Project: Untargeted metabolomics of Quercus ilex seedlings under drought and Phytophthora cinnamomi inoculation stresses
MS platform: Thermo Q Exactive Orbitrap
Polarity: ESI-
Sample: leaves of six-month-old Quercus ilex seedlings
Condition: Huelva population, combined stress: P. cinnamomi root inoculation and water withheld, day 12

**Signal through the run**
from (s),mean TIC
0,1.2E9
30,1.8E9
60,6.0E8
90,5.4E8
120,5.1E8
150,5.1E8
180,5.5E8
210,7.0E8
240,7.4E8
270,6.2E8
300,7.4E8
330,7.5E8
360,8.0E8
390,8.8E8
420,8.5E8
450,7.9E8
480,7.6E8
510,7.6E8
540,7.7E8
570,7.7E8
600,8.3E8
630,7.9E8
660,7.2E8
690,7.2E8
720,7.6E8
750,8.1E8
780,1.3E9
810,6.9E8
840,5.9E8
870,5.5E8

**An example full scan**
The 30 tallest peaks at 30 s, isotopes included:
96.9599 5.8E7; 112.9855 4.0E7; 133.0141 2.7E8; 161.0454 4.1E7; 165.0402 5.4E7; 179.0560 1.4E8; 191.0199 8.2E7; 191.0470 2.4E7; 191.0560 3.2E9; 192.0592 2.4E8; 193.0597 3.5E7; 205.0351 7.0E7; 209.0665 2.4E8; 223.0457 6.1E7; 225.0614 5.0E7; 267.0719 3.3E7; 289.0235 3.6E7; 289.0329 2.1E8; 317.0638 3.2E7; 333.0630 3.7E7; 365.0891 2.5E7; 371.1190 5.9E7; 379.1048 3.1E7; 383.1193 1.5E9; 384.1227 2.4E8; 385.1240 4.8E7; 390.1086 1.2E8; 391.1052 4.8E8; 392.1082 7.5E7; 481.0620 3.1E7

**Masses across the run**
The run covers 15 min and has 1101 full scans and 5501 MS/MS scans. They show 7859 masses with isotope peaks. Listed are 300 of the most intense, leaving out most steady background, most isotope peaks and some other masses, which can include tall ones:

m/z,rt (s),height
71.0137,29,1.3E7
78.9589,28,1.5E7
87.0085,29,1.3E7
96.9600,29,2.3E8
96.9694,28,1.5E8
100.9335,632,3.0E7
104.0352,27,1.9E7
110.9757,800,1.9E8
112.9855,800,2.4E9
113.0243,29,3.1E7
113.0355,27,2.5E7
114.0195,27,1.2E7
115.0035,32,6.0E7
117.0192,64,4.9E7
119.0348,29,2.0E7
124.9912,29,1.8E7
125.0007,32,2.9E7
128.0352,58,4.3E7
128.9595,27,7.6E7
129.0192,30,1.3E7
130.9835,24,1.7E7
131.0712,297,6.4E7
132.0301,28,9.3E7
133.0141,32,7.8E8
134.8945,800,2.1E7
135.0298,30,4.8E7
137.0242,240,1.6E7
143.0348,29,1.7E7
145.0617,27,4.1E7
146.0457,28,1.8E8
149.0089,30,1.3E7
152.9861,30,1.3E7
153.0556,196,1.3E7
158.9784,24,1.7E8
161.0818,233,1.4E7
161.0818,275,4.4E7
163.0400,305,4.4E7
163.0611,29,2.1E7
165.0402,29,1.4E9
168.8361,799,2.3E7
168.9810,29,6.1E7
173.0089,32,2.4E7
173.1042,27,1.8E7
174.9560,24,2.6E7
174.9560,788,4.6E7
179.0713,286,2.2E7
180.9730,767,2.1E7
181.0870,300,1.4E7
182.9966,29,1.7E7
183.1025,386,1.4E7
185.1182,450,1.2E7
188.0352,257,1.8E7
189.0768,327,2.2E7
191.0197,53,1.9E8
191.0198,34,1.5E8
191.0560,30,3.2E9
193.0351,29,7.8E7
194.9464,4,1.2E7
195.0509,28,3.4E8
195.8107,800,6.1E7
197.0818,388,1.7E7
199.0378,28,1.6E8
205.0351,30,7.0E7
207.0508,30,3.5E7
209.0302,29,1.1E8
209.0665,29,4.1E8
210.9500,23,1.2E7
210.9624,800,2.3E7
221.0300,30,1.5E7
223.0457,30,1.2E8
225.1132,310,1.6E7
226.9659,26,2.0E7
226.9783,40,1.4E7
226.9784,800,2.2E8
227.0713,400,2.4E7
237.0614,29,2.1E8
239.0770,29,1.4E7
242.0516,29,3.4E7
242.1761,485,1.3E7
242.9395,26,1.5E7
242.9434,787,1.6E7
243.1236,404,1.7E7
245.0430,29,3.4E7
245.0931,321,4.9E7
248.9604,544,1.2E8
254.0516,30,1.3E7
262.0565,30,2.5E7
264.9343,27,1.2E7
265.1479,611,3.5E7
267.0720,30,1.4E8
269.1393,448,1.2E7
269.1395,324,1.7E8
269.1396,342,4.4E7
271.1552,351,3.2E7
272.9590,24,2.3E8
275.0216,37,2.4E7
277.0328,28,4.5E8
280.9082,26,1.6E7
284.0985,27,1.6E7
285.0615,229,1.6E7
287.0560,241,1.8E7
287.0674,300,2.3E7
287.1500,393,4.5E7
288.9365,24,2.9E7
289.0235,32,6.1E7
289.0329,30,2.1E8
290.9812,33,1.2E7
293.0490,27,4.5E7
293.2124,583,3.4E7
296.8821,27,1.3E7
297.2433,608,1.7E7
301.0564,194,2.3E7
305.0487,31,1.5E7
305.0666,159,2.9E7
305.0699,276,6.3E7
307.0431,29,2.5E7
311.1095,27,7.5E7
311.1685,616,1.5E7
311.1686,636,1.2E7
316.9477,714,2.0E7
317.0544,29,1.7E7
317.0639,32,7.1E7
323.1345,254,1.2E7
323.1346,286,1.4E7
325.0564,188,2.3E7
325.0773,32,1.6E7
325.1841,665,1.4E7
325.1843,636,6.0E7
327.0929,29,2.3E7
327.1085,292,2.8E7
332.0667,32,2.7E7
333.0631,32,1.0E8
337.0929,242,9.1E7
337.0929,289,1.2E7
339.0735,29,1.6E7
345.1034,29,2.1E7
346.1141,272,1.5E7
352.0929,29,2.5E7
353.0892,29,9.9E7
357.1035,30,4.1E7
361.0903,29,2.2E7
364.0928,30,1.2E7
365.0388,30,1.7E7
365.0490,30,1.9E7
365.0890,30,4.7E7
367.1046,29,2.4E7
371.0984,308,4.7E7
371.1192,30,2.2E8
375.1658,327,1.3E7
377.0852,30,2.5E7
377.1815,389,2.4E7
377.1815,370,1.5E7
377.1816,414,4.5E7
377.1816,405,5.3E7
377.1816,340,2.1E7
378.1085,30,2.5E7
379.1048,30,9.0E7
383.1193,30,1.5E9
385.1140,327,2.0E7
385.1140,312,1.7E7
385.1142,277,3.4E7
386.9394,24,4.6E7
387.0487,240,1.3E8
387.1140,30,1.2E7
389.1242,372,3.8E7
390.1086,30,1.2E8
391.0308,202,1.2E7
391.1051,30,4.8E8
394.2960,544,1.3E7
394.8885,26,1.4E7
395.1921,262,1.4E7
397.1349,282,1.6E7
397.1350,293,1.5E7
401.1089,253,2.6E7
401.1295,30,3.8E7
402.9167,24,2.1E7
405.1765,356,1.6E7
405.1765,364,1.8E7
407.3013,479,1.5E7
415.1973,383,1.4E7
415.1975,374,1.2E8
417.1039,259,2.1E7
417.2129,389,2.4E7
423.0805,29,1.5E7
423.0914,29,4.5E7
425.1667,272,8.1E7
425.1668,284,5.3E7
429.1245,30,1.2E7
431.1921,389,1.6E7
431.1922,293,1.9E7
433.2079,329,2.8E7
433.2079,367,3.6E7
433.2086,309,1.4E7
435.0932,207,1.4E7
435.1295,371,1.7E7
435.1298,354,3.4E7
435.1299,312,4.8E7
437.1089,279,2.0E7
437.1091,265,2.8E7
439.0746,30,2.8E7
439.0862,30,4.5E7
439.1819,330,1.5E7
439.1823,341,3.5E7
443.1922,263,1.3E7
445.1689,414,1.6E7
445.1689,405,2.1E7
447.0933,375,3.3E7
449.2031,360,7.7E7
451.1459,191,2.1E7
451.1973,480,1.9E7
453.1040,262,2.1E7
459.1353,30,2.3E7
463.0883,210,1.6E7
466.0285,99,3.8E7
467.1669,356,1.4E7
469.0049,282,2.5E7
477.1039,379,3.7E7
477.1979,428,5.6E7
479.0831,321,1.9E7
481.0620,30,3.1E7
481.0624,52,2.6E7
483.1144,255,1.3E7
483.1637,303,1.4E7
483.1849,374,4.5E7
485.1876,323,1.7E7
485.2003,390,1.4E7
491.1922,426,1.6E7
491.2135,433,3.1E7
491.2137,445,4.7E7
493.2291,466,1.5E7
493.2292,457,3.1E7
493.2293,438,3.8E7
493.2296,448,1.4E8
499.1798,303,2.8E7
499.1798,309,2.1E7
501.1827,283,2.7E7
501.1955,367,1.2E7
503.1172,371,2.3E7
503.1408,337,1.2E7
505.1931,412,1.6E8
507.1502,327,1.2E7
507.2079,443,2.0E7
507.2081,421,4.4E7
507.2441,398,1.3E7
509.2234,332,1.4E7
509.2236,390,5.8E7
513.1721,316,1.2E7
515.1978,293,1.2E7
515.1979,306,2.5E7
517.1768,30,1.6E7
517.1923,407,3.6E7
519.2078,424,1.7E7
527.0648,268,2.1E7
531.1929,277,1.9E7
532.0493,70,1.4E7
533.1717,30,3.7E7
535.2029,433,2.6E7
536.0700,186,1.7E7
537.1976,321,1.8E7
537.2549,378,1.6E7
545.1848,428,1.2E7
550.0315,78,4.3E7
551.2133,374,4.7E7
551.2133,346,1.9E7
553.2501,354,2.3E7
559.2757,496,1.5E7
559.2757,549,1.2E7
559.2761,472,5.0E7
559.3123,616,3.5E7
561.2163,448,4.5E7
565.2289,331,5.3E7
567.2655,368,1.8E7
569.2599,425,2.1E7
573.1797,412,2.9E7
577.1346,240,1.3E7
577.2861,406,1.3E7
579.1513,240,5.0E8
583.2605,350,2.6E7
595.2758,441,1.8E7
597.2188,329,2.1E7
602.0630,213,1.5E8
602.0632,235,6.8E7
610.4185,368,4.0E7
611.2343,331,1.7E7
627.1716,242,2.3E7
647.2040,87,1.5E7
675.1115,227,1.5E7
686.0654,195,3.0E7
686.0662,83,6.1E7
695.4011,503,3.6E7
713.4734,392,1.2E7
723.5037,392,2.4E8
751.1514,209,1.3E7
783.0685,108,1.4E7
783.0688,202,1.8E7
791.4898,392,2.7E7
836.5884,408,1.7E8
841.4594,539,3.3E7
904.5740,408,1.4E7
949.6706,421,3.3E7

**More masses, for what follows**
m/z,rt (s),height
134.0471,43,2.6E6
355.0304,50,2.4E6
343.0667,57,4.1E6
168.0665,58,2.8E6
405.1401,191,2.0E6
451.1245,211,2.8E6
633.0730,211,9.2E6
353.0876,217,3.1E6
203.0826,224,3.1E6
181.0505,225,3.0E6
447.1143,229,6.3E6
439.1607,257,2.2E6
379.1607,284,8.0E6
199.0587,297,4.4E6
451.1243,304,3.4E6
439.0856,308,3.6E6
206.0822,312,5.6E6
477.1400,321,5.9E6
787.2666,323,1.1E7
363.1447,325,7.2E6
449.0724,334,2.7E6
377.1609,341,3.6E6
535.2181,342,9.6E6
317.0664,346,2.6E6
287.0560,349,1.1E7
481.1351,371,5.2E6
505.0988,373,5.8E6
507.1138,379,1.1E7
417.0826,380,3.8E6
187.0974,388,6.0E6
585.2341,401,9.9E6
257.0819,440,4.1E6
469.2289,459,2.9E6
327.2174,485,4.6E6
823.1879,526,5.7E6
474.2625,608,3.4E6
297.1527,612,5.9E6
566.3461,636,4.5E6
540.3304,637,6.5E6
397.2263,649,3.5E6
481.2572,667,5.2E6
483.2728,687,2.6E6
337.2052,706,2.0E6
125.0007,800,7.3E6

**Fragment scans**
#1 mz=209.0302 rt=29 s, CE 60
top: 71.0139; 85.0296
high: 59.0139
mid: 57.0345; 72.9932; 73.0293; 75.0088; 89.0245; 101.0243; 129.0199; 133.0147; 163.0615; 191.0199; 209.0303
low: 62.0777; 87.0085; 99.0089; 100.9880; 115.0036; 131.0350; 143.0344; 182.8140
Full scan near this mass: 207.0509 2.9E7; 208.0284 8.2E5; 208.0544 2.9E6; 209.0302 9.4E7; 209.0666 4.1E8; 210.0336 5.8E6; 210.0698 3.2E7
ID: Mucic acid, C6H10O8, [M-H]-, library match (level 2). SMILES O=C(O)C(O)C(O)C(O)C(O)C(=O)O. (Organic oxygen compounds / Organooxygen compounds).
Peaks: m/z 209.0303 precursor | m/z 191.0199 C6H7O7- loss of H2O | m/z 133.0147 C4H5O5- from *C(O)C(O)C(O)C(=O)O | m/z 129.0199 C5H5O4- loss of CH4O4 | m/z 115.0036 C4H3O4- loss of C2H6O4 | m/z 101.0243 C4H5O3- | m/z 99.0089 C4H3O3- | m/z 89.0245 C3H5O3- | m/z 87.0085 C3H3O3- | m/z 85.0296 C4H5O2- | m/z 75.0088 C2H3O3- | m/z 73.0293 C3H5O2- | m/z 72.9932 C2HO3- | m/z 71.0139 C3H3O2- | m/z 59.0139 C2H3O2- acetate or sugar cross-ring ion | m/z 57.0345 C3H5O-

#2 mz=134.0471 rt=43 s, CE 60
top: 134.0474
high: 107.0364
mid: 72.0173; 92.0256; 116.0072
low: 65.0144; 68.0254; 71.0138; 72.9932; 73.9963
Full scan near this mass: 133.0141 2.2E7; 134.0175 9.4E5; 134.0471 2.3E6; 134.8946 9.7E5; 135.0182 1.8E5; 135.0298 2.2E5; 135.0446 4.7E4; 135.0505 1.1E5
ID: Best structure, with high confidence: Adenine, Nc1nc[nH]c2ncnc1-2 (C5H5N5, [M-H]-).
Peaks: m/z 134.0474 precursor | m/z 107.0364 C4H3N4- loss of HCN | m/z 92.0256 C4H2N3- loss of CH2N2 | m/z 65.0144 C3HN2- loss of C2H3N3
Ranked candidates for C5H5N5 [M-H]-: 90% Adenine, Nc1nc[nH]c2ncnc1-2 | 10% none of these

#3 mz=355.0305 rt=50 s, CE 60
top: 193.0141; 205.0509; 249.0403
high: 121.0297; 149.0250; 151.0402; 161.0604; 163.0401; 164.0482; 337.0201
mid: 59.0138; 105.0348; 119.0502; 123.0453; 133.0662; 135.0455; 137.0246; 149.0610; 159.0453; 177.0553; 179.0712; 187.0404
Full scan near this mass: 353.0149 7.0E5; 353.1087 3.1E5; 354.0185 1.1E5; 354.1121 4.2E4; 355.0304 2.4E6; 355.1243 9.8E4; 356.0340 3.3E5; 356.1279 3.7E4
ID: [M-H]-, C14H12O11, O=C(O)CC(C(=O)O)C1c2c(cc(O)c(O)c2O)C(=O)OC1C(=O)O, Chebulic acid [level 2]. Compound class: Benzenoids > Benzene and substituted derivatives.
Peaks: m/z 337.0201 C14H9O10- loss of H2O | m/z 249.0403 C12H9O6- | m/z 205.0509 C11H9O4- | m/z 193.0141 C9H5O5- | m/z 187.0404 C11H7O3- | m/z 177.0553 C10H9O3- | m/z 164.0482 C9H8O3-• | m/z 163.0401 C9H7O3- | m/z 161.0604 C10H9O2- | m/z 159.0453 C10H7O2- | m/z 151.0402 C8H7O3- | m/z 149.0250 C8H5O3- | m/z 137.0246 C7H5O3- | m/z 135.0455 C8H7O2- | m/z 123.0453 C7H7O2- | m/z 121.0297 C7H5O2- | m/z 119.0502 C8H7O- | m/z 105.0348 C7H5O-

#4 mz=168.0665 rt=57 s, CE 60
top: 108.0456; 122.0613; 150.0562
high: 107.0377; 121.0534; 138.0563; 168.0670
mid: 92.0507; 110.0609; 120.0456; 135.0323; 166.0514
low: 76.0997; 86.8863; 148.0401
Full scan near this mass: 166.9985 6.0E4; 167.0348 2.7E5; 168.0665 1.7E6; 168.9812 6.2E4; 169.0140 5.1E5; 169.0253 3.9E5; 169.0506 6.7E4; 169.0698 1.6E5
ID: Neutral formula C8H11NO3 ([M-H]-); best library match pyridoxine, SMILES Cc1ncc(CO)c(CO)c1O. Belongs to Pyridines and derivatives.
Peaks: m/z 168.0670 precursor | m/z 150.0562 C8H8NO2- loss of H2O | m/z 138.0563 C7H8NO2- loss of CH2O | m/z 122.0613 C7H8NO- loss of CH2O2 | m/z 121.0534 C7H7NO-• | m/z 120.0456 C7H6NO- loss of CH4O2 | m/z 110.0609 C6H8NO- loss of C2H2O2 | m/z 108.0456 C6H6NO- loss of C2H4O2 | m/z 107.0377 C6H5NO-• | m/z 92.0507 C6H6N- loss of C2H4O3

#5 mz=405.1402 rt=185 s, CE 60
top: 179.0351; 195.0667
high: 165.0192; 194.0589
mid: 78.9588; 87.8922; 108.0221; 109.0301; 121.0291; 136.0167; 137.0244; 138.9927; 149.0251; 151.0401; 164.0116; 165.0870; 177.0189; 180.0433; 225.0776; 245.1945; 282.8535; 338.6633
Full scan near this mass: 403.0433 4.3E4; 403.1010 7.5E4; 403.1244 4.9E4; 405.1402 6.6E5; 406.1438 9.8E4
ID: Tentatively COc1cc(C(O)C(O)CO)cc(OC)c1OC1OC(CO)C(O)C(O)C1O or a related isomer (C17H26O11, [M-H]-).
Peaks: m/z 225.0776 C11H13O5- | m/z 195.0667 C10H11O4- | m/z 194.0589 C10H10O4-• | m/z 180.0433 C9H8O4-• | m/z 179.0351 C9H7O4- | m/z 177.0189 C9H5O4- | m/z 165.0192 C8H5O4- | m/z 151.0401 C8H7O3- | m/z 149.0251 C8H5O3- | m/z 137.0244 C7H5O3- | m/z 136.0167 C7H4O3-• | m/z 121.0291 C7H5O2- | m/z 109.0301 C6H5O2- | m/z 108.0221 C6H4O2-•
Ranked candidates for C17H26O11 [M-H]-: 21% COc1cc(C(O)C(O)CO)cc(OC)c1OC1OC(CO)C(O)C(O)C1O | 4% COc1cc(C(O)C(CO)OC2OC(CO)C(O)C(O)C2O)cc(OC)c1O | 75% none of these

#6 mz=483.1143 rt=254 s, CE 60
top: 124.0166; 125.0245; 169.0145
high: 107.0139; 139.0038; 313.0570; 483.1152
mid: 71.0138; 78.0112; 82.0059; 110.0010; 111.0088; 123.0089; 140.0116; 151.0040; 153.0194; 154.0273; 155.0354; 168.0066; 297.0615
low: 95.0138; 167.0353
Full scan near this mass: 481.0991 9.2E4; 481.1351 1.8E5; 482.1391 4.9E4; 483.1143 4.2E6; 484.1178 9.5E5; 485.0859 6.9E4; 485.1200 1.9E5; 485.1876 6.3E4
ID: Tentatively COc1cc(OC2OC(COC(=O)c3cc(O)c(O)c(O)c3)C(O)C(O)C2O)cc(O)c1OC or a related isomer (C21H24O13, [M-H]-). Class: Organooxygen compounds.
Peaks: m/z 483.1152 precursor | m/z 313.0570 C13H13O9- | m/z 297.0615 C13H13O8- | m/z 169.0145 C7H5O5- | m/z 168.0066 C7H4O5-• | m/z 167.0353 C8H7O4- | m/z 155.0354 C7H7O4- | m/z 154.0273 C7H6O4-• | m/z 153.0194 C7H5O4- | m/z 125.0245 C6H5O3- | m/z 124.0166 C6H4O3-• | m/z 111.0088 C5H3O3- | m/z 95.0138 C5H3O2- | m/z 71.0138 C3H3O2-
Ranked candidates for C21H24O13 [M-H]-: 7% COc1cc(OC2OC(COC(=O)c3cc(O)c(O)c(O)c3)C(O)C(O)C2O)cc(O)c1OC | 3% COc1cc(OC2OC(COC(=O)c3cc(O)c(O)c(O)c3)C(O)C(O)C2O)cc(OC)c1O | 90% none of these

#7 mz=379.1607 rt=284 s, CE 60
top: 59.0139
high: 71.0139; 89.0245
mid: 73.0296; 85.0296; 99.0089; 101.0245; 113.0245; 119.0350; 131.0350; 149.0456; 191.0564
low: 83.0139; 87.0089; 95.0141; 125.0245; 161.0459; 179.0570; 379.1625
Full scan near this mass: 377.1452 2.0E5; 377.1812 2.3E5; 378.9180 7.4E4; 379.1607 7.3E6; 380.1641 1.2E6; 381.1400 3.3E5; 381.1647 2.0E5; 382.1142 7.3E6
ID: Tentatively 3-Methyl-3-butenyl apiosyl-(1->6)-glucoside, C=C(C)CCOC1OC(COC2OCC(O)(CO)C2O)C(O)C(O)C1O or a related isomer (C16H28O10, [M-H]-). Class: Fatty Acyls.
Peaks: m/z 379.1625 precursor | m/z 191.0564 C7H11O6- | m/z 149.0456 C5H9O5- | m/z 131.0350 C5H7O4- | m/z 119.0350 C4H7O4- | m/z 113.0245 C5H5O3- | m/z 101.0245 C4H5O3- | m/z 99.0089 C4H3O3- | m/z 89.0245 C3H5O3- | m/z 85.0296 C4H5O2- | m/z 73.0296 C3H5O2- | m/z 71.0139 C3H3O2- | m/z 59.0139 C2H3O2-
Ranked candidates for C16H28O10 [M-H]-: 10% 3-Methyl-3-butenyl apiosyl-(1->6)-glucoside, C=C(C)CCOC1OC(COC2OCC(O)(CO)C2O)C(O)C(O)C1O | 90% none of these

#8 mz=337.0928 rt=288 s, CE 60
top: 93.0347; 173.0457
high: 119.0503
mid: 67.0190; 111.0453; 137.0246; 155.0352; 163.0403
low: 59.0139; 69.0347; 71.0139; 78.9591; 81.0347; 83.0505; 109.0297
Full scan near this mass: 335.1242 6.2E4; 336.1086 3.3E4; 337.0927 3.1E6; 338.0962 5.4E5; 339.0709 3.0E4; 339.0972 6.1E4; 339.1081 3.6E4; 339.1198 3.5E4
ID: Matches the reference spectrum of 4-P-Coumaroylquinic acid. Formula C16H18O8, ion [M-H]-, structure O=C(C=Cc1ccc(O)cc1)OC1C(O)CC(O)(C(=O)O)CC1O. Compound class: Organic oxygen compounds / Organooxygen compounds.
Peaks: m/z 173.0457 C7H9O5- from *C1C(O)CC(O)(C(=O)O)CC1O | m/z 163.0403 C9H7O3- coumarate | m/z 155.0352 C7H7O4- | m/z 137.0246 C7H5O3- | m/z 119.0503 C8H7O- from *C=Cc1ccc(O)cc1 | m/z 111.0453 C6H7O2- | m/z 109.0297 C6H5O2- | m/z 93.0347 C6H5O- from *c1ccc(O)cc1 | m/z 83.0505 C5H7O- | m/z 81.0347 C5H5O- | m/z 71.0139 C3H3O2- | m/z 69.0347 C4H5O- | m/z 67.0190 C4H3O- | m/z 59.0139 C2H3O2- acetate or sugar cross-ring ion

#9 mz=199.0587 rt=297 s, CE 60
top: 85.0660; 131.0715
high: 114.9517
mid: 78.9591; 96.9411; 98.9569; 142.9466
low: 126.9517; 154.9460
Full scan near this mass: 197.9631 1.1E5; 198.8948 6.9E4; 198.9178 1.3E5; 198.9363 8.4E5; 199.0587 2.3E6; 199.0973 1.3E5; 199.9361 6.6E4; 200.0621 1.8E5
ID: [M-H+HCOONa]- of C6H12O3; best candidate, uncertain: 2-Hydroxy-4-methylpentanoic acid, CC(C)CC(O)C(=O)O. Class: Fatty Acyls. This ion alone may not settle the call.
Peaks: m/z 131.0715 C6H11O3- loss of CHNaO2 | m/z 85.0660 C5H9O-

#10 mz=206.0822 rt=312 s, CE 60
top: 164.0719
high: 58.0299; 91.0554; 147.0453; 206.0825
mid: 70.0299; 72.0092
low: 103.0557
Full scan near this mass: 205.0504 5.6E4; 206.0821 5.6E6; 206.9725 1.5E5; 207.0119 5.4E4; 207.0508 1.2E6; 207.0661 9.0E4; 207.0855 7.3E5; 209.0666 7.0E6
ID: [M-H]- of N-acetylphenylalanine (C11H13NO3); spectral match. CC(=O)NC(Cc1ccccc1)C(=O)O. Class: Organic acids and derivatives / Carboxylic acids and derivatives.
Peaks: m/z 206.0825 precursor | m/z 164.0719 C9H10NO2- loss of C2H2O | m/z 147.0453 C9H7O2- from *C(Cc1ccccc1)C(=O)O | m/z 103.0557 C8H7- | m/z 91.0554 C7H7- from *Cc1ccccc1 | m/z 72.0092 C2H2NO2- | m/z 70.0299 C3H4NO- | m/z 58.0299 C2H4NO-

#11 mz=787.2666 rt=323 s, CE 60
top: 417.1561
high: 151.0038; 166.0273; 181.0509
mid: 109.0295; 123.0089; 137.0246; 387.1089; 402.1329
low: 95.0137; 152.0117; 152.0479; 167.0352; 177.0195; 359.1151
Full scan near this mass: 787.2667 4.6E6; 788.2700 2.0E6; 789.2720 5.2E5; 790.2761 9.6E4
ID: Level 2: Eleutheroside E | C34H46O18 | [M+HCOO]- | COc1cc(C2OCC3C(c4cc(OC)c(OC5OC(CO)C(O)C(O)C5O)c(OC)c4)OCC23)cc(OC)c1OC1OC(CO)C(O)C(O)C1O No standard was run, so an isomer is possible. Belongs to Lignans, neolignans and related compounds / Lignan glycosides.
Peaks: m/z 417.1561 C22H25O8- | m/z 387.1089 C20H19O8- | m/z 181.0509 C9H9O4- | m/z 177.0195 C9H5O4- | m/z 167.0352 C8H7O4- | m/z 166.0273 C8H6O4-• | m/z 137.0246 C7H5O3- | m/z 109.0295 C6H5O2-

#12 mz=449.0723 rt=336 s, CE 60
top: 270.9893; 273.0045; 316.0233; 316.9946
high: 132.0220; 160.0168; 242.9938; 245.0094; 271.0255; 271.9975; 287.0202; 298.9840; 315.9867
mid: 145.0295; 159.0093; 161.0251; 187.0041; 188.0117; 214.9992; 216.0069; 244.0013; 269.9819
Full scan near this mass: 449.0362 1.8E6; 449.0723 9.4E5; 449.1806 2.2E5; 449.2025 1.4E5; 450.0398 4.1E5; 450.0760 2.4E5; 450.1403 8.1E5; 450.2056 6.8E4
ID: Tentatively Myricetin-3-O-xyloside, O=c1c(OC2OCC(O)C(O)C2O)c(-c2cc(O)c(O)c(O)c2)oc2cc(O)cc(O)c12 or a related isomer (C20H18O12, [M-H]-). The spectrum may be mixed.
Peaks: m/z 316.0233 C15H8O8-• | m/z 161.0251 C9H5O3- | m/z 145.0295 C9H5O2-
Ranked candidates for C20H18O12 [M-H]-: 9% Betmidin, O=c1c(OC2OC(CO)C(O)C2O)c(-c2cc(O)c(O)c(O)c2)oc2cc(O)cc(O)c12 | 9% Myricetin-3-O-xyloside, O=c1c(OC2OCC(O)C(O)C2O)c(-c2cc(O)c(O)c(O)c2)oc2cc(O)cc(O)c12 | 82% none of these

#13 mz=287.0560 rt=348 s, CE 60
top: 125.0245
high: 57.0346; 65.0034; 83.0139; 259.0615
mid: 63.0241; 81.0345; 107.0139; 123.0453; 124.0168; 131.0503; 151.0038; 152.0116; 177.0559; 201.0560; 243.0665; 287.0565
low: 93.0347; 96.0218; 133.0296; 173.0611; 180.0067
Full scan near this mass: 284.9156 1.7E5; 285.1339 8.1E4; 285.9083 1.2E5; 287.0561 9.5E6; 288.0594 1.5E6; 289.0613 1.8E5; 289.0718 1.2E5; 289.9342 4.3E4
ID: [M-H]- of Dihydrokaempferol (C15H12O6); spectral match. O=C1c2c(O)cc(O)cc2OC(c2ccc(O)cc2)C1O. Class: Flavonoids.
Peaks: m/z 287.0565 precursor | m/z 259.0615 C14H11O5- loss of CO | m/z 243.0665 C14H11O4- loss of CO2 | m/z 201.0560 C12H9O3- loss of C3H2O3 | m/z 173.0611 C11H9O2- | m/z 152.0116 C7H4O4-• | m/z 133.0296 C8H5O2- | m/z 131.0503 C9H7O- | m/z 125.0245 C6H5O3- | m/z 123.0453 C7H7O2- | m/z 93.0347 C6H5O- from *c1ccc(O)cc1 | m/z 83.0139 C4H3O2- | m/z 81.0345 C5H5O- | m/z 65.0034 C4HO- | m/z 63.0241 C5H3- | m/z 57.0346 C3H5O-

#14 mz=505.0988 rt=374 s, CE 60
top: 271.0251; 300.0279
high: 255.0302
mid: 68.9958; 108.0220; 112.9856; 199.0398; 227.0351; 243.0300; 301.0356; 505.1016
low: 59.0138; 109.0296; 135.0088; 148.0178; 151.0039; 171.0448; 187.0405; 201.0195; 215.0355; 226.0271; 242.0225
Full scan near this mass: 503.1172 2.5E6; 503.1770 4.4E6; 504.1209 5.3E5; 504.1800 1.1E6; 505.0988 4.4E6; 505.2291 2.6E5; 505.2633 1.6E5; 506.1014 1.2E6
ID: Formula C23H22O13, ion [M-H]-. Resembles Quercetin-3-O-glucosyl-6''-acetate (CC(=O)OCC1OC(Oc2c(-c3ccc(O)c(O)c3)oc3cc(O)cc(O)c3c2=O)C(O)C(O)C1O) but not peak for peak; possibly an isomer. Compound class: Phenylpropanoids and polyketides / Flavonoids.
Peaks: m/z 505.1016 precursor | m/z 301.0356 C15H9O7- | m/z 300.0279 C15H8O7-• | m/z 243.0300 C13H7O5- | m/z 227.0351 C13H7O4- | m/z 215.0355 C12H7O4- | m/z 199.0398 C12H7O3- | m/z 187.0405 C11H7O3- | m/z 171.0448 C11H7O2-

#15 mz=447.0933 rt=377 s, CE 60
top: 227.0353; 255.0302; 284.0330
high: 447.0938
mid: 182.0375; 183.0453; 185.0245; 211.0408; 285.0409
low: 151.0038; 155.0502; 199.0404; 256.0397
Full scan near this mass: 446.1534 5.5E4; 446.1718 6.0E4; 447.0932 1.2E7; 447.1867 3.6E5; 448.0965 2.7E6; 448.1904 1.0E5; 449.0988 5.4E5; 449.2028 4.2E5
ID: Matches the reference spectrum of Kaempferol-3-O-glucoside. Formula C21H20O11, ion [M-H]-, structure c1c(O)cc(O)c2c(=O)c(OC3OC(CO)C(O)C(O)C3O)c(-c3ccc(O)cc3)oc12. Isomers are not excluded. Class: Flavonoids.
Peaks: m/z 447.0938 precursor | m/z 285.0409 C15H9O6- | m/z 284.0330 C15H8O6-• | m/z 227.0353 C13H7O4- | m/z 211.0408 C13H7O3- | m/z 199.0404 C12H7O3- | m/z 183.0453 C12H7O2- | m/z 155.0502 C11H7O-

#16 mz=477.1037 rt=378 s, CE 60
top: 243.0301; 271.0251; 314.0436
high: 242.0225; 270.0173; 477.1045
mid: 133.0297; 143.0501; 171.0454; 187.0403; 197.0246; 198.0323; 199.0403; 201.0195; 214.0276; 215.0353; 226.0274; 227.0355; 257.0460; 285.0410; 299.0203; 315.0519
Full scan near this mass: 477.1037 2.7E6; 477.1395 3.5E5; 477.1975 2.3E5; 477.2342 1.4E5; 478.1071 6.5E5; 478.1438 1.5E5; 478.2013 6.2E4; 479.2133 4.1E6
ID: C22H22O12, seen as [M-H]-. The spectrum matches Isorhamnetin-3-O-glucoside, OC1C(CO)OC(Oc2c(-c3ccc(O)c(OC)c3)oc3cc(O)cc(O)c3c2=O)C(O)C1O (MSI level 2). No standard was run, so an isomer is possible. (Flavonoids).
Peaks: m/z 477.1045 precursor | m/z 315.0519 C16H11O7- | m/z 314.0436 C16H10O7-• | m/z 285.0410 C15H9O6- | m/z 257.0460 C14H9O5- | m/z 243.0301 C13H7O5- | m/z 227.0355 C13H7O4- | m/z 215.0353 C12H7O4- | m/z 199.0403 C12H7O3- | m/z 187.0403 C11H7O3- | m/z 171.0454 C11H7O2- | m/z 143.0501 C10H7O- | m/z 133.0297 C8H5O2-

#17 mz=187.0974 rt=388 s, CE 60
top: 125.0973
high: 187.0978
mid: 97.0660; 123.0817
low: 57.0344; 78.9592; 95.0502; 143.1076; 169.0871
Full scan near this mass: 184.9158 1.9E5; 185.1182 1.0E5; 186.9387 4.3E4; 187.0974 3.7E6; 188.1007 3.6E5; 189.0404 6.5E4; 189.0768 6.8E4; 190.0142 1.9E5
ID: [M-H]- of Azelaic acid (C9H16O4); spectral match. O=C(O)CCCCCCCC(=O)O Lipid shorthand: FA 9:1;O2. (Fatty Acyls).
Peaks: m/z 187.0978 precursor | m/z 169.0871 C9H13O3- loss of H2O | m/z 143.1076 C8H15O2- loss of CO2 | m/z 125.0973 C8H13O- loss of CH2O3 | m/z 123.0817 C8H11O- loss of CH2O2 + H2O | m/z 97.0660 C6H9O- loss of C3H6O3 | m/z 95.0502 C6H7O- loss of C3H8O3 | m/z 57.0344 C3H5O-

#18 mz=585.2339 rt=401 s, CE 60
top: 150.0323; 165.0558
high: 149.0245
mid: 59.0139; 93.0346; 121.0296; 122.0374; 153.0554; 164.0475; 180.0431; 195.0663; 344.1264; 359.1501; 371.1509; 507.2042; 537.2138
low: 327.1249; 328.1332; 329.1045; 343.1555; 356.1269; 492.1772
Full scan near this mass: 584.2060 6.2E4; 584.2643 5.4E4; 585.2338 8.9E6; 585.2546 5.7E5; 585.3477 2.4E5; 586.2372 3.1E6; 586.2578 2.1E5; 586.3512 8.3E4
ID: Tentatively COc1cc(C(O)C(CO)Oc2c(OC)cc(C3Oc4c(OC)cc(CCCO)cc4C3CO)cc2OC)ccc1O or a related isomer (C31H38O11, [M-H]-).
Peaks: m/z 537.2138 C30H33O9- loss of CH4O2 | m/z 507.2042 C29H31O8- loss of C2H6O3 | m/z 371.1509 C21H23O6- | m/z 359.1501 C20H23O6- | m/z 343.1555 C20H23O5- | m/z 195.0663 C10H11O4- | m/z 165.0558 C9H9O3- | m/z 153.0554 C8H9O3- | m/z 150.0323 C8H6O3-• | m/z 149.0245 C8H5O3- | m/z 122.0374 C7H6O2-• | m/z 121.0296 C7H5O2- | m/z 93.0346 C6H5O- | m/z 59.0139 C2H3O2-
Ranked candidates for C31H38O11 [M-H]-: 28% COc1cc(C(O)C(CO)Oc2c(OC)cc(C3Oc4c(OC)cc(CCCO)cc4C3CO)cc2OC)ccc1O | 72% none of these

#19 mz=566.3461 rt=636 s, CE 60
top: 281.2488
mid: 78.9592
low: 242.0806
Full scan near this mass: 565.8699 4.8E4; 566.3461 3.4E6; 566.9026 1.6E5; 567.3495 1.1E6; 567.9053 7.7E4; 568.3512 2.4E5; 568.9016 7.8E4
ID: [M+HCOO]- of LPC 18:1, C26H52NO7P.
Peaks: m/z 281.2488 C18H33O2- | m/z 78.9592 O3P-

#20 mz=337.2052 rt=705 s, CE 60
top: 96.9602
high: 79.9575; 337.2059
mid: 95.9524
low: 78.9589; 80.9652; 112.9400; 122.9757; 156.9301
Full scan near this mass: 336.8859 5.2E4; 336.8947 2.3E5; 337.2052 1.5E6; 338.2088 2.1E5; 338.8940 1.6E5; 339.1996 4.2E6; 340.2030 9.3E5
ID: Likely 2-tetradecoxyethyl hydrogen sulfate, CCCCCCCCCCCCCCOCCOS(=O)(=O)O or a close isomer (C16H34O5S, [M-H]-). Class: Organic sulfuric acids and derivatives.
Peaks: m/z 337.2059 precursor | m/z 96.9602 HO4S-

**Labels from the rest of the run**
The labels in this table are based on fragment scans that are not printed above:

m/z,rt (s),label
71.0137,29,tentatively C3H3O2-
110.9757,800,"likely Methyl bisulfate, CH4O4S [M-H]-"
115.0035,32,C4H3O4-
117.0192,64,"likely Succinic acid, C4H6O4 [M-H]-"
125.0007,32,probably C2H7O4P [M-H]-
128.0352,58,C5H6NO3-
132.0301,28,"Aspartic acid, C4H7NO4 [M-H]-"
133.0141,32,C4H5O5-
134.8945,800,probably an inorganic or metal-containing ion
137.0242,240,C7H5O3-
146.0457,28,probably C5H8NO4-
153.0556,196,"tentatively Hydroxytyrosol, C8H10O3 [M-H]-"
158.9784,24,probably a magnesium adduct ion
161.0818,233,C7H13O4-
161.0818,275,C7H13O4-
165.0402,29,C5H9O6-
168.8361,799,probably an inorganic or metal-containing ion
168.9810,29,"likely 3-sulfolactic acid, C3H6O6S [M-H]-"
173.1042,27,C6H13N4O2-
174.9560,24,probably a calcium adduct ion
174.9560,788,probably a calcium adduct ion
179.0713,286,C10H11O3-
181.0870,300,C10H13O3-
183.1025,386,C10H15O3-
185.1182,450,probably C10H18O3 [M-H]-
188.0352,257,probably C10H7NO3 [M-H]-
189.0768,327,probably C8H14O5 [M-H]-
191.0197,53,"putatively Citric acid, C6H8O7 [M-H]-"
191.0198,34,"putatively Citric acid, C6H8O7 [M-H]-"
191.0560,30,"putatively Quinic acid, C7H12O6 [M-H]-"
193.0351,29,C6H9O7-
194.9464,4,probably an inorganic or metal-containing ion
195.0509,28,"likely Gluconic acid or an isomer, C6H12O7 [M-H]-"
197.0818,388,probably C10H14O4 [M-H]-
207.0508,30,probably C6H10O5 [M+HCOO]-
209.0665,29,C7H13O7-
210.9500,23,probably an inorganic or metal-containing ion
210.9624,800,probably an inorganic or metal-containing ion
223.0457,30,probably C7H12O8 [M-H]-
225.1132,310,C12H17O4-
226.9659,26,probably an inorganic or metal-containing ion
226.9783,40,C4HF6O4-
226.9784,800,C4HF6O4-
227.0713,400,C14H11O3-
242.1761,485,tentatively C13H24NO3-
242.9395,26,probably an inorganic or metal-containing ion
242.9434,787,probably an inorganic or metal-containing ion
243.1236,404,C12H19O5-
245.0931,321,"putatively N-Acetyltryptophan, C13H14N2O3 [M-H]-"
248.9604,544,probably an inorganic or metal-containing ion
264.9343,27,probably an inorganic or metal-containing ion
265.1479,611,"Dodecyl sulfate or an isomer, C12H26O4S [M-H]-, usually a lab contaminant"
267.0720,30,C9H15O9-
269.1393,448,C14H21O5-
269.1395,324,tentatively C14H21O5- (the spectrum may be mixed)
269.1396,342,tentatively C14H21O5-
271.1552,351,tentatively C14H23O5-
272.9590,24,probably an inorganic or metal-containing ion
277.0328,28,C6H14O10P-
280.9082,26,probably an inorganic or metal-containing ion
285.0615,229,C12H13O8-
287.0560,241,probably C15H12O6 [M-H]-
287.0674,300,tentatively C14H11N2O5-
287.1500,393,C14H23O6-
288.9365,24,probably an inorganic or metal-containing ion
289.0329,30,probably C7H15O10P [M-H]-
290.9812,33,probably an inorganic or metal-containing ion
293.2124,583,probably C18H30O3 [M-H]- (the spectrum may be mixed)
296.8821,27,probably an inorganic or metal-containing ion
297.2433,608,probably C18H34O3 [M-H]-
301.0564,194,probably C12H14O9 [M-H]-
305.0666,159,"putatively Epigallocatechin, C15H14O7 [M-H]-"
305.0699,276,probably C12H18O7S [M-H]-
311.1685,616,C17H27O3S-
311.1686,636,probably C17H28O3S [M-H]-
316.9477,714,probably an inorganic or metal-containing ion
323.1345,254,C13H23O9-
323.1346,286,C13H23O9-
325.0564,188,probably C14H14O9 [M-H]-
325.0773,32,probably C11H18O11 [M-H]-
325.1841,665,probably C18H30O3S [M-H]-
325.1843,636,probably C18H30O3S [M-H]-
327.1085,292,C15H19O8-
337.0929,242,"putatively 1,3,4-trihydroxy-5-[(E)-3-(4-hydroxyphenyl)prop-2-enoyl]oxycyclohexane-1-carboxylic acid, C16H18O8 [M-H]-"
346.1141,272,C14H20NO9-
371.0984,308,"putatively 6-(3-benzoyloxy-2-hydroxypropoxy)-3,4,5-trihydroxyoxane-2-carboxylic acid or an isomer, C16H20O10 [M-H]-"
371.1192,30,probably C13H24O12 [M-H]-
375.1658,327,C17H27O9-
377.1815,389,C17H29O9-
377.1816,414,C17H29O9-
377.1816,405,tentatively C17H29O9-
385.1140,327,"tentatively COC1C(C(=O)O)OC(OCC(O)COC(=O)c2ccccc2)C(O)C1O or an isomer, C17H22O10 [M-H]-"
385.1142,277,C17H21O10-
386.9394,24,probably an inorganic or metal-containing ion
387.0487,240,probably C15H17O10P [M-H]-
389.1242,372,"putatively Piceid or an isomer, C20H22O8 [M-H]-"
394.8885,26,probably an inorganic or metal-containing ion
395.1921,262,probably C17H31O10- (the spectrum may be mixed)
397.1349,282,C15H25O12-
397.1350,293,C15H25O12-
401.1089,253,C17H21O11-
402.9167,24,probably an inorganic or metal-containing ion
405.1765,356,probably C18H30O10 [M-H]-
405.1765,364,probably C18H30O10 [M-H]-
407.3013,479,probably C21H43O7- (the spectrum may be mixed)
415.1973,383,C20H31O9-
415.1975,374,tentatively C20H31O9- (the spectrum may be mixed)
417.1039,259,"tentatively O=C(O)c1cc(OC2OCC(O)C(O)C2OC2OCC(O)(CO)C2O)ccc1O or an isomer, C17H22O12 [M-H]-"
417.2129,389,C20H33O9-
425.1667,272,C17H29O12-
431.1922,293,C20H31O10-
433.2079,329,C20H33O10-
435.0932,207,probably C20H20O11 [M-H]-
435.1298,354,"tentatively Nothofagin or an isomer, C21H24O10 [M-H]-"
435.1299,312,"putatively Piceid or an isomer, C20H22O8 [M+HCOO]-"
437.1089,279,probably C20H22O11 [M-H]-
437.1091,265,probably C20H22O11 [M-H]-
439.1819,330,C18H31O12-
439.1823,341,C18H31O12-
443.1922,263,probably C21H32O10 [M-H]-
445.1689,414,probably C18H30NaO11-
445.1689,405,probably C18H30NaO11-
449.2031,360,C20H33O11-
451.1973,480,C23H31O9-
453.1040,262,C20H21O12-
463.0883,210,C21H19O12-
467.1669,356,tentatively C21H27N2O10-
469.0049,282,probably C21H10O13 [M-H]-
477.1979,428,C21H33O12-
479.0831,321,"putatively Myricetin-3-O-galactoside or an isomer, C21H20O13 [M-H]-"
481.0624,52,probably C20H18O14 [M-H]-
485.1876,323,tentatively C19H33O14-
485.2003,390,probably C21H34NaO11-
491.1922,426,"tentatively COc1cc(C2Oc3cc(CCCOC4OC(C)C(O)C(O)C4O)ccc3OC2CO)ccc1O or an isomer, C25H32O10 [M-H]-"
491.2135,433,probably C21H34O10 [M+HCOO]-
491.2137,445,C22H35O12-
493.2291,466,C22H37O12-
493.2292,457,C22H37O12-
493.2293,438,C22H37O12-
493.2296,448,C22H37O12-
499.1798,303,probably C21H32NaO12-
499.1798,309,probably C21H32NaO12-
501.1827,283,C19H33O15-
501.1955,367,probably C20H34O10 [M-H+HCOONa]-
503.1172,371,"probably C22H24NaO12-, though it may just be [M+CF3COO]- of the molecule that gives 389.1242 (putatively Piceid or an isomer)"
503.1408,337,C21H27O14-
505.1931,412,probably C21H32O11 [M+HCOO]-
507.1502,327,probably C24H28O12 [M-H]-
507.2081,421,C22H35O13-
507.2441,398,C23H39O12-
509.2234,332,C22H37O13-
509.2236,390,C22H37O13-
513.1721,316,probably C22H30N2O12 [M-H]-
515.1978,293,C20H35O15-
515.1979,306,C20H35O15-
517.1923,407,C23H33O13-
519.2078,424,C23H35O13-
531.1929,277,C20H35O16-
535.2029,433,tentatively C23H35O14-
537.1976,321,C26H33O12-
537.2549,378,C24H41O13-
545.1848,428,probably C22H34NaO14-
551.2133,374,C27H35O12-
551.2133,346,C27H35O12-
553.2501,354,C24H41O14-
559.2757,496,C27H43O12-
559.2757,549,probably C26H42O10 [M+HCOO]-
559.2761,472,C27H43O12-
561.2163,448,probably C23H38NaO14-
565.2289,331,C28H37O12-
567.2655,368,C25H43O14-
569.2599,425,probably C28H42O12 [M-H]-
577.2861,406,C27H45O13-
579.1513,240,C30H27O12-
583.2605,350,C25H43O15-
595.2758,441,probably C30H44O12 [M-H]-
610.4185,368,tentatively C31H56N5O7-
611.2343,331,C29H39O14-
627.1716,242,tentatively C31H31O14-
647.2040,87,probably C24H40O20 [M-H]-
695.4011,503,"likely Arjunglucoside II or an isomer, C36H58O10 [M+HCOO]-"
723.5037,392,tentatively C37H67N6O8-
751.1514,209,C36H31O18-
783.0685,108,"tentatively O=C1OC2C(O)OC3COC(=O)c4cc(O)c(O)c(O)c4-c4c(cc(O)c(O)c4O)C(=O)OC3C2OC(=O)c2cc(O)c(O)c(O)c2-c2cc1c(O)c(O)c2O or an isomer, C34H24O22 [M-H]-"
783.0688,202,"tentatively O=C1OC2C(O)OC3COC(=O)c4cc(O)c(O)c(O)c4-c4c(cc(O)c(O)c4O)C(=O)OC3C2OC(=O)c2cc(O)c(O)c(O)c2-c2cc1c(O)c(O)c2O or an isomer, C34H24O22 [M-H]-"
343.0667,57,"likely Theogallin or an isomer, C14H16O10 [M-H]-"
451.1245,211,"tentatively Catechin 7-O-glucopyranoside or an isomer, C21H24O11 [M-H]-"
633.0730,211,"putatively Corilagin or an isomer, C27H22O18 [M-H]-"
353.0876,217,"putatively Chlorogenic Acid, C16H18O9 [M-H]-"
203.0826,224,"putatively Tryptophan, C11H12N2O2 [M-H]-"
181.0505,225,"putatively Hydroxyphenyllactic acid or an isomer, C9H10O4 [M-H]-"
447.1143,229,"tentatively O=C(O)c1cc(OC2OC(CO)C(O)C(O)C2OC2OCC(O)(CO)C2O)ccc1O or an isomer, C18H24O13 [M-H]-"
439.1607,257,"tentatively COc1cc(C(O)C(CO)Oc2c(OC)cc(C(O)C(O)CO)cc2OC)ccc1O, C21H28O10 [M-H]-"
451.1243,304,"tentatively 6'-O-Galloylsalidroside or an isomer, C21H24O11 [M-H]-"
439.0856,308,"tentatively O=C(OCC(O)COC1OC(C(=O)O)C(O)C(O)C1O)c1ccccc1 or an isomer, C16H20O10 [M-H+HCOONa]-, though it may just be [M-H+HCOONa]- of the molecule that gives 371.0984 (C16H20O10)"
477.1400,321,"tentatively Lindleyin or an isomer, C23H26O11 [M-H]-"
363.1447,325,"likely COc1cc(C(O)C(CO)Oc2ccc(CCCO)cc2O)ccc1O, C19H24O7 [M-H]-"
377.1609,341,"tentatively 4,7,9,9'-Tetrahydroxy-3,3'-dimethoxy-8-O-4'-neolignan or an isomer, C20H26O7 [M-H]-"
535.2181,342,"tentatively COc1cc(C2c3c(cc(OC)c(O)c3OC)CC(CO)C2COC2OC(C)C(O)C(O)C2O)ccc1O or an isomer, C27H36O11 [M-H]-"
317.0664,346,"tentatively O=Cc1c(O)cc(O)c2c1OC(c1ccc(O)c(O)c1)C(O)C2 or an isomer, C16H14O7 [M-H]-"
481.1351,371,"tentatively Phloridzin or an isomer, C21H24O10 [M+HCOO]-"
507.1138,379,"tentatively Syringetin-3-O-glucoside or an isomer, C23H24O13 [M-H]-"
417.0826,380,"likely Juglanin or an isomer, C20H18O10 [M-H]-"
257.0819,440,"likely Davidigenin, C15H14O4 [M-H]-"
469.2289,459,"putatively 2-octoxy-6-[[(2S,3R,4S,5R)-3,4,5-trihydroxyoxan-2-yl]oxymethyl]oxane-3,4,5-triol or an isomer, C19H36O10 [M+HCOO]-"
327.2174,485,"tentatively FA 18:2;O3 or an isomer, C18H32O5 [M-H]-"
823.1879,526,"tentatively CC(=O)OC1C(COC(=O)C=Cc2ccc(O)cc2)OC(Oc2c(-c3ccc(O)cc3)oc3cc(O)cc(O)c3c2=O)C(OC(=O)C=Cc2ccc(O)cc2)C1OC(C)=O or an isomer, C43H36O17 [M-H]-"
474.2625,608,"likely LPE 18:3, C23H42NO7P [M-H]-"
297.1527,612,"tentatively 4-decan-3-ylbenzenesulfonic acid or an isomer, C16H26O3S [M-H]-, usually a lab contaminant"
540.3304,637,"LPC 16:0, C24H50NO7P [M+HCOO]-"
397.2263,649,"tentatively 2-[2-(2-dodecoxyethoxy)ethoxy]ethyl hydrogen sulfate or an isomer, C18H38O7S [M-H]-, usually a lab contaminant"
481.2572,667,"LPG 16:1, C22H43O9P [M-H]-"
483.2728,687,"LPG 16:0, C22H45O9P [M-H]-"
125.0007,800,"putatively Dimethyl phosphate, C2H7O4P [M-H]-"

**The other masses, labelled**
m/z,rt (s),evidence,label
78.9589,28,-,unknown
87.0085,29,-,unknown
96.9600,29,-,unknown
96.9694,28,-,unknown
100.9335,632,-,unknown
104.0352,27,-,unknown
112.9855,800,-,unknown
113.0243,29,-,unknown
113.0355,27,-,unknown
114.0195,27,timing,probably [M-H-H2O]- of the molecule that gives 132.0301 (Aspartic acid)
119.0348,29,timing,probably [M-H]- of the molecule that gives 165.0402 (C4H8O4)
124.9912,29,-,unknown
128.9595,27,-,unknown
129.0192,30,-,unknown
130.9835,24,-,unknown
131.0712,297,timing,probably [M-H]- of the molecule that gives 199.0587 (tentatively 2-Hydroxy-4-methylpentanoic acid)
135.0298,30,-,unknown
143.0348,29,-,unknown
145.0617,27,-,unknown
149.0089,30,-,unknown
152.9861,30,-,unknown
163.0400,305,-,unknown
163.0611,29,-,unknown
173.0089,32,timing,probably [M-H-H2O]- of the molecule that gives 191.0198 (putatively Citric acid)
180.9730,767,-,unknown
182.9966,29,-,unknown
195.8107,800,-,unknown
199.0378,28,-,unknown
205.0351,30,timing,probably [M-H-H2O]- of the molecule that gives 223.0457 (C7H12O8)
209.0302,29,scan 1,"putatively Mucic acid, C6H10O8 [M-H]-"
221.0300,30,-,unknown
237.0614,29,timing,probably [M+HCOO]- of the molecule that gives 191.0560 (putatively Quinic acid)
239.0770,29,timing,probably [2M-H]- of the molecule that gives 165.0402 (C4H8O4)
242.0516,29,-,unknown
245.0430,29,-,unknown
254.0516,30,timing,probably [M+NO3]- of the molecule that gives 191.0560 (putatively Quinic acid)
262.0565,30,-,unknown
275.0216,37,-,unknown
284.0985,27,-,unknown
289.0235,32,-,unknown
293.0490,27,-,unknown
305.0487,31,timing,probably [M+CF3COO]- of the molecule that gives 191.0560 (putatively Quinic acid)
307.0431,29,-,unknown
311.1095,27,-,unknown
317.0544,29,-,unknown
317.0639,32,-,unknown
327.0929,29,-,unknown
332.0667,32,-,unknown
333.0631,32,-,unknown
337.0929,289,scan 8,"putatively 4-P-Coumaroylquinic acid, C16H18O8 [M-H]-"
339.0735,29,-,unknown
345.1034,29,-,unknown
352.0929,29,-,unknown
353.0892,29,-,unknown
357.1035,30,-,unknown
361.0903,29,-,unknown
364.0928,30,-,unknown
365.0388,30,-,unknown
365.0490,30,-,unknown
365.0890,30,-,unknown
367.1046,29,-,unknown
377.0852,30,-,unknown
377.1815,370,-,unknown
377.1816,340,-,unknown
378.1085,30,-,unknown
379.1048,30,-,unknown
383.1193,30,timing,probably [2M-H]- of the molecule that gives 191.0560 (putatively Quinic acid)
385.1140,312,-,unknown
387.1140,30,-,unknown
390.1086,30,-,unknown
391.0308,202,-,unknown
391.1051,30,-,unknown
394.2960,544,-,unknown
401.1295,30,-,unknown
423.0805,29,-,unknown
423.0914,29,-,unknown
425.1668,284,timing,probably [M+HCOO]- of the molecule that gives 379.1607 (tentatively 3-Methyl-3-butenyl apiosyl-(1->6)-glucoside or an isomer)
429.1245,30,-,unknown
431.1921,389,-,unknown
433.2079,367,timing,probably [M-H]- of the molecule that gives 501.1955 (C20H34O10)
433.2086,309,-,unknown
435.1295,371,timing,probably [M+HCOO]- of the molecule that gives 389.1242 (putatively Piceid or an isomer)
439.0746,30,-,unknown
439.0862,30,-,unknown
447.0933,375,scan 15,"putatively Kaempferol-3-O-glucoside or an isomer, C21H20O11 [M-H]-"
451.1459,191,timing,probably [M+HCOO]- of the molecule that gives 405.1401 (C17H26O11)
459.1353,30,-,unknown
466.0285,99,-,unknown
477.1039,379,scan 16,"putatively Isorhamnetin-3-O-glucoside or an isomer, C22H22O12 [M-H]-"
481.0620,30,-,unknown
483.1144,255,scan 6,"tentatively COc1cc(OC2OC(COC(=O)c3cc(O)c(O)c(O)c3)C(O)C(O)C2O)cc(O)c1OC or an isomer, C21H24O13 [M-H]-"
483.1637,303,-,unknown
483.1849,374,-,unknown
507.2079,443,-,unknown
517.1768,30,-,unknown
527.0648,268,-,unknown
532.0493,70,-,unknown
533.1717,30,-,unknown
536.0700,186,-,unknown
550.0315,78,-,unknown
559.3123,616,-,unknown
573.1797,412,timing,probably [M+HCOO+HCOONa]- of the molecule that gives 505.1931 (C21H32O11)
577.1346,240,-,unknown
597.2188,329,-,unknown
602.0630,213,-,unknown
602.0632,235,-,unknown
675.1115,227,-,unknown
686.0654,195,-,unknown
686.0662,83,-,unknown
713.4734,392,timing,probably [M+Cl]- of the molecule that gives 723.5037 (tentatively C36H66N6O6)
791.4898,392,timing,probably [M+HCOO+HCOONa]- of the molecule that gives 723.5037 (tentatively C36H66N6O6)
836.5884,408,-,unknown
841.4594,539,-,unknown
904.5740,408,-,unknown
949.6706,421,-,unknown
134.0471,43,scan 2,"Adenine, C5H5N5 [M-H]-"
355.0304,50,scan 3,"putatively Chebulic acid, C14H12O11 [M-H]-"
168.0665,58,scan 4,"putatively pyridoxine, C8H11NO3 [M-H]-"
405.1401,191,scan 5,"tentatively COc1cc(C(O)C(O)CO)cc(OC)c1OC1OC(CO)C(O)C(O)C1O or an isomer, C17H26O11 [M-H]-"
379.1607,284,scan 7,"tentatively 3-Methyl-3-butenyl apiosyl-(1->6)-glucoside or an isomer, C16H28O10 [M-H]-"
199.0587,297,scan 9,"tentatively 2-Hydroxy-4-methylpentanoic acid, C6H12O3 [M-H+HCOONa]-"
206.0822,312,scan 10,"putatively N-acetylphenylalanine, C11H13NO3 [M-H]-"
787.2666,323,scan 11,"putatively Eleutheroside E or an isomer, C34H46O18 [M+HCOO]-"
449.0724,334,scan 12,"tentatively Myricetin-3-O-xyloside or an isomer, C20H18O12 [M-H]- (the spectrum may be mixed)"
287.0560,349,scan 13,"putatively Dihydrokaempferol, C15H12O6 [M-H]-"
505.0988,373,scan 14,"tentatively Quercetin-3-O-glucosyl-6''-acetate or an isomer, C23H22O13 [M-H]-"
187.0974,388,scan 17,"putatively Azelaic acid, C9H16O4 [M-H]-"
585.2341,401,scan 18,"tentatively COc1cc(C(O)C(CO)Oc2c(OC)cc(C3Oc4c(OC)cc(CCCO)cc4C3CO)cc2OC)ccc1O or an isomer, C31H38O11 [M-H]-"
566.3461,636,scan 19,"LPC 18:1, C26H52NO7P [M+HCOO]-"
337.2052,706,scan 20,"likely 2-tetradecoxyethyl hydrogen sulfate or an isomer, C16H34O5S [M-H]-, usually a lab contaminant"

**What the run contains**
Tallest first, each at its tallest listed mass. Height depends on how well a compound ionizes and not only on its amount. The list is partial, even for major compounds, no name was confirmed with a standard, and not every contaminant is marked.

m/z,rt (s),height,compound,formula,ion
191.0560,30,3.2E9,putatively Quinic acid,C7H12O6,[M-H]-
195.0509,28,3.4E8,likely Gluconic acid or an isomer,C6H12O7,[M-H]-
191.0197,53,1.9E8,putatively Citric acid,C6H8O7,[M-H]-
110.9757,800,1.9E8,likely Methyl bisulfate,CH4O4S,[M-H]-
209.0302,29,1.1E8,putatively Mucic acid,C6H10O8,[M-H]-
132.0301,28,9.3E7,Aspartic acid,C4H7NO4,[M-H]-
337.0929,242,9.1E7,"putatively 1,3,4-trihydroxy-5-[(E)-3-(4-hydroxyphenyl)prop-2-enoyl]oxycyclohexane-1-carboxylic acid",C16H18O8,[M-H]-
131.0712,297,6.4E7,tentatively 2-Hydroxy-4-methylpentanoic acid,C6H12O3,probably [M-H]-
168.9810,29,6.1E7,likely 3-sulfolactic acid,C3H6O6S,[M-H]-
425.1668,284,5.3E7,tentatively 3-Methyl-3-butenyl apiosyl-(1->6)-glucoside or an isomer,C16H28O10,probably [M+HCOO]-
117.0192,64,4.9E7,likely Succinic acid,C4H6O4,[M-H]-
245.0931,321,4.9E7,putatively N-Acetyltryptophan,C13H14N2O3,[M-H]-
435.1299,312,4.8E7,putatively Piceid or an isomer,C20H22O8,[M+HCOO]-
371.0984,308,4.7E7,"putatively 6-(3-benzoyloxy-2-hydroxypropoxy)-3,4,5-trihydroxyoxane-2-carboxylic acid or an isomer",C16H20O10,[M-H]-
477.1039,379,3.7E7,putatively Isorhamnetin-3-O-glucoside or an isomer,C22H22O12,[M-H]-
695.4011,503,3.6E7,likely Arjunglucoside II or an isomer,C36H58O10,[M+HCOO]-
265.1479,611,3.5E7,"Dodecyl sulfate or an isomer, usually a lab contaminant",C12H26O4S,[M-H]-
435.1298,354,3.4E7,tentatively Nothofagin or an isomer,C21H24O10,[M-H]-
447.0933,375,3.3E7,putatively Kaempferol-3-O-glucoside or an isomer,C21H20O11,[M-H]-
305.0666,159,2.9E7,putatively Epigallocatechin,C15H14O7,[M-H]-
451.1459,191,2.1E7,tentatively COc1cc(C(O)C(O)CO)cc(OC)c1OC1OC(CO)C(O)C(O)C1O or an isomer,C17H26O11,probably [M+HCOO]-
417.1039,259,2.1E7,tentatively O=C(O)c1cc(OC2OCC(O)C(O)C2OC2OCC(O)(CO)C2O)ccc1O or an isomer,C17H22O12,[M-H]-
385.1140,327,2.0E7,tentatively COC1C(C(=O)O)OC(OCC(O)COC(=O)c2ccccc2)C(O)C1O or an isomer,C17H22O10,[M-H]-
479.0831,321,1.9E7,putatively Myricetin-3-O-galactoside or an isomer,C21H20O13,[M-H]-
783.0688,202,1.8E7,tentatively O=C1OC2C(O)OC3COC(=O)c4cc(O)c(O)c(O)c4-c4c(cc(O)c(O)c4O)C(=O)OC3C2OC(=O)c2cc(O)c(O)c(O)c2-c2cc1c(O)c(O)c2O or an isomer,C34H24O22,[M-H]-
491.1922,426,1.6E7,tentatively COc1cc(C2Oc3cc(CCCOC4OC(C)C(O)C(O)C4O)ccc3OC2CO)ccc1O or an isomer,C25H32O10,[M-H]-
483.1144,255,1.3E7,tentatively COc1cc(OC2OC(COC(=O)c3cc(O)c(O)c(O)c3)C(O)C(O)C2O)cc(O)c1OC or an isomer,C21H24O13,[M-H]-
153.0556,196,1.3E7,tentatively Hydroxytyrosol,C8H10O3,[M-H]-
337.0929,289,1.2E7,putatively 4-P-Coumaroylquinic acid,C16H18O8,[M-H]-
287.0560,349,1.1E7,putatively Dihydrokaempferol,C15H12O6,[M-H]-
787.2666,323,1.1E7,putatively Eleutheroside E or an isomer,C34H46O18,[M+HCOO]-
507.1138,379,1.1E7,tentatively Syringetin-3-O-glucoside or an isomer,C23H24O13,[M-H]-
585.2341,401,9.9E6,tentatively COc1cc(C(O)C(CO)Oc2c(OC)cc(C3Oc4c(OC)cc(CCCO)cc4C3CO)cc2OC)ccc1O or an isomer,C31H38O11,[M-H]-
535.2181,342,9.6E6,tentatively COc1cc(C2c3c(cc(OC)c(O)c3OC)CC(CO)C2COC2OC(C)C(O)C(O)C2O)ccc1O or an isomer,C27H36O11,[M-H]-
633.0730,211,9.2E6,putatively Corilagin or an isomer,C27H22O18,[M-H]-
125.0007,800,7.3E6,putatively Dimethyl phosphate,C2H7O4P,[M-H]-
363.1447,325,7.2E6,likely COc1cc(C(O)C(CO)Oc2ccc(CCCO)cc2O)ccc1O,C19H24O7,[M-H]-
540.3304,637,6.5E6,LPC 16:0,C24H50NO7P,[M+HCOO]-
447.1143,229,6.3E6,tentatively O=C(O)c1cc(OC2OC(CO)C(O)C(O)C2OC2OCC(O)(CO)C2O)ccc1O or an isomer,C18H24O13,[M-H]-
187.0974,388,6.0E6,putatively Azelaic acid,C9H16O4,[M-H]-
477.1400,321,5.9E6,tentatively Lindleyin or an isomer,C23H26O11,[M-H]-
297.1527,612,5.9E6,"tentatively 4-decan-3-ylbenzenesulfonic acid or an isomer, usually a lab contaminant",C16H26O3S,[M-H]-
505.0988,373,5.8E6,tentatively Quercetin-3-O-glucosyl-6''-acetate or an isomer,C23H22O13,[M-H]-
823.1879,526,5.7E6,tentatively CC(=O)OC1C(COC(=O)C=Cc2ccc(O)cc2)OC(Oc2c(-c3ccc(O)cc3)oc3cc(O)cc(O)c3c2=O)C(OC(=O)C=Cc2ccc(O)cc2)C1OC(C)=O or an isomer,C43H36O17,[M-H]-
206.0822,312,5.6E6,putatively N-acetylphenylalanine,C11H13NO3,[M-H]-
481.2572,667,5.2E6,LPG 16:1,C22H43O9P,[M-H]-
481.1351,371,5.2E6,tentatively Phloridzin or an isomer,C21H24O10,[M+HCOO]-
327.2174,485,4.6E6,tentatively FA 18:2;O3 or an isomer,C18H32O5,[M-H]-
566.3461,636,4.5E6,LPC 18:1,C26H52NO7P,[M+HCOO]-
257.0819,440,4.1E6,likely Davidigenin,C15H14O4,[M-H]-
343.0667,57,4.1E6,likely Theogallin or an isomer,C14H16O10,[M-H]-
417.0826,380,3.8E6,likely Juglanin or an isomer,C20H18O10,[M-H]-
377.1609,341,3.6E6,"tentatively 4,7,9,9'-Tetrahydroxy-3,3'-dimethoxy-8-O-4'-neolignan or an isomer",C20H26O7,[M-H]-
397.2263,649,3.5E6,"tentatively 2-[2-(2-dodecoxyethoxy)ethoxy]ethyl hydrogen sulfate or an isomer, usually a lab contaminant",C18H38O7S,[M-H]-
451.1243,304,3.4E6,tentatively 6'-O-Galloylsalidroside or an isomer,C21H24O11,[M-H]-
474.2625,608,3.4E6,likely LPE 18:3,C23H42NO7P,[M-H]-
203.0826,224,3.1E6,putatively Tryptophan,C11H12N2O2,[M-H]-
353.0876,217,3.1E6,putatively Chlorogenic Acid,C16H18O9,[M-H]-
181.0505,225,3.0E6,putatively Hydroxyphenyllactic acid or an isomer,C9H10O4,[M-H]-
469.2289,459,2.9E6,"putatively 2-octoxy-6-[[(2S,3R,4S,5R)-3,4,5-trihydroxyoxan-2-yl]oxymethyl]oxane-3,4,5-triol or an isomer",C19H36O10,[M+HCOO]-
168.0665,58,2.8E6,putatively pyridoxine,C8H11NO3,[M-H]-
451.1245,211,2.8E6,tentatively Catechin 7-O-glucopyranoside or an isomer,C21H24O11,[M-H]-
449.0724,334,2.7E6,tentatively Myricetin-3-O-xyloside or an isomer (the spectrum may be mixed),C20H18O12,[M-H]-
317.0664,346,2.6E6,tentatively O=Cc1c(O)cc(O)c2c1OC(c1ccc(O)c(O)c1)C(O)C2 or an isomer,C16H14O7,[M-H]-
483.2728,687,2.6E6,LPG 16:0,C22H45O9P,[M-H]-
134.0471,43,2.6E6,Adenine,C5H5N5,[M-H]-
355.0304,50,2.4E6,putatively Chebulic acid,C14H12O11,[M-H]-
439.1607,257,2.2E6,tentatively COc1cc(C(O)C(CO)Oc2c(OC)cc(C(O)C(O)CO)cc2OC)ccc1O,C21H28O10,[M-H]-
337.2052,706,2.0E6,"likely 2-tetradecoxyethyl hydrogen sulfate or an isomer, usually a lab contaminant",C16H34O5S,[M-H]-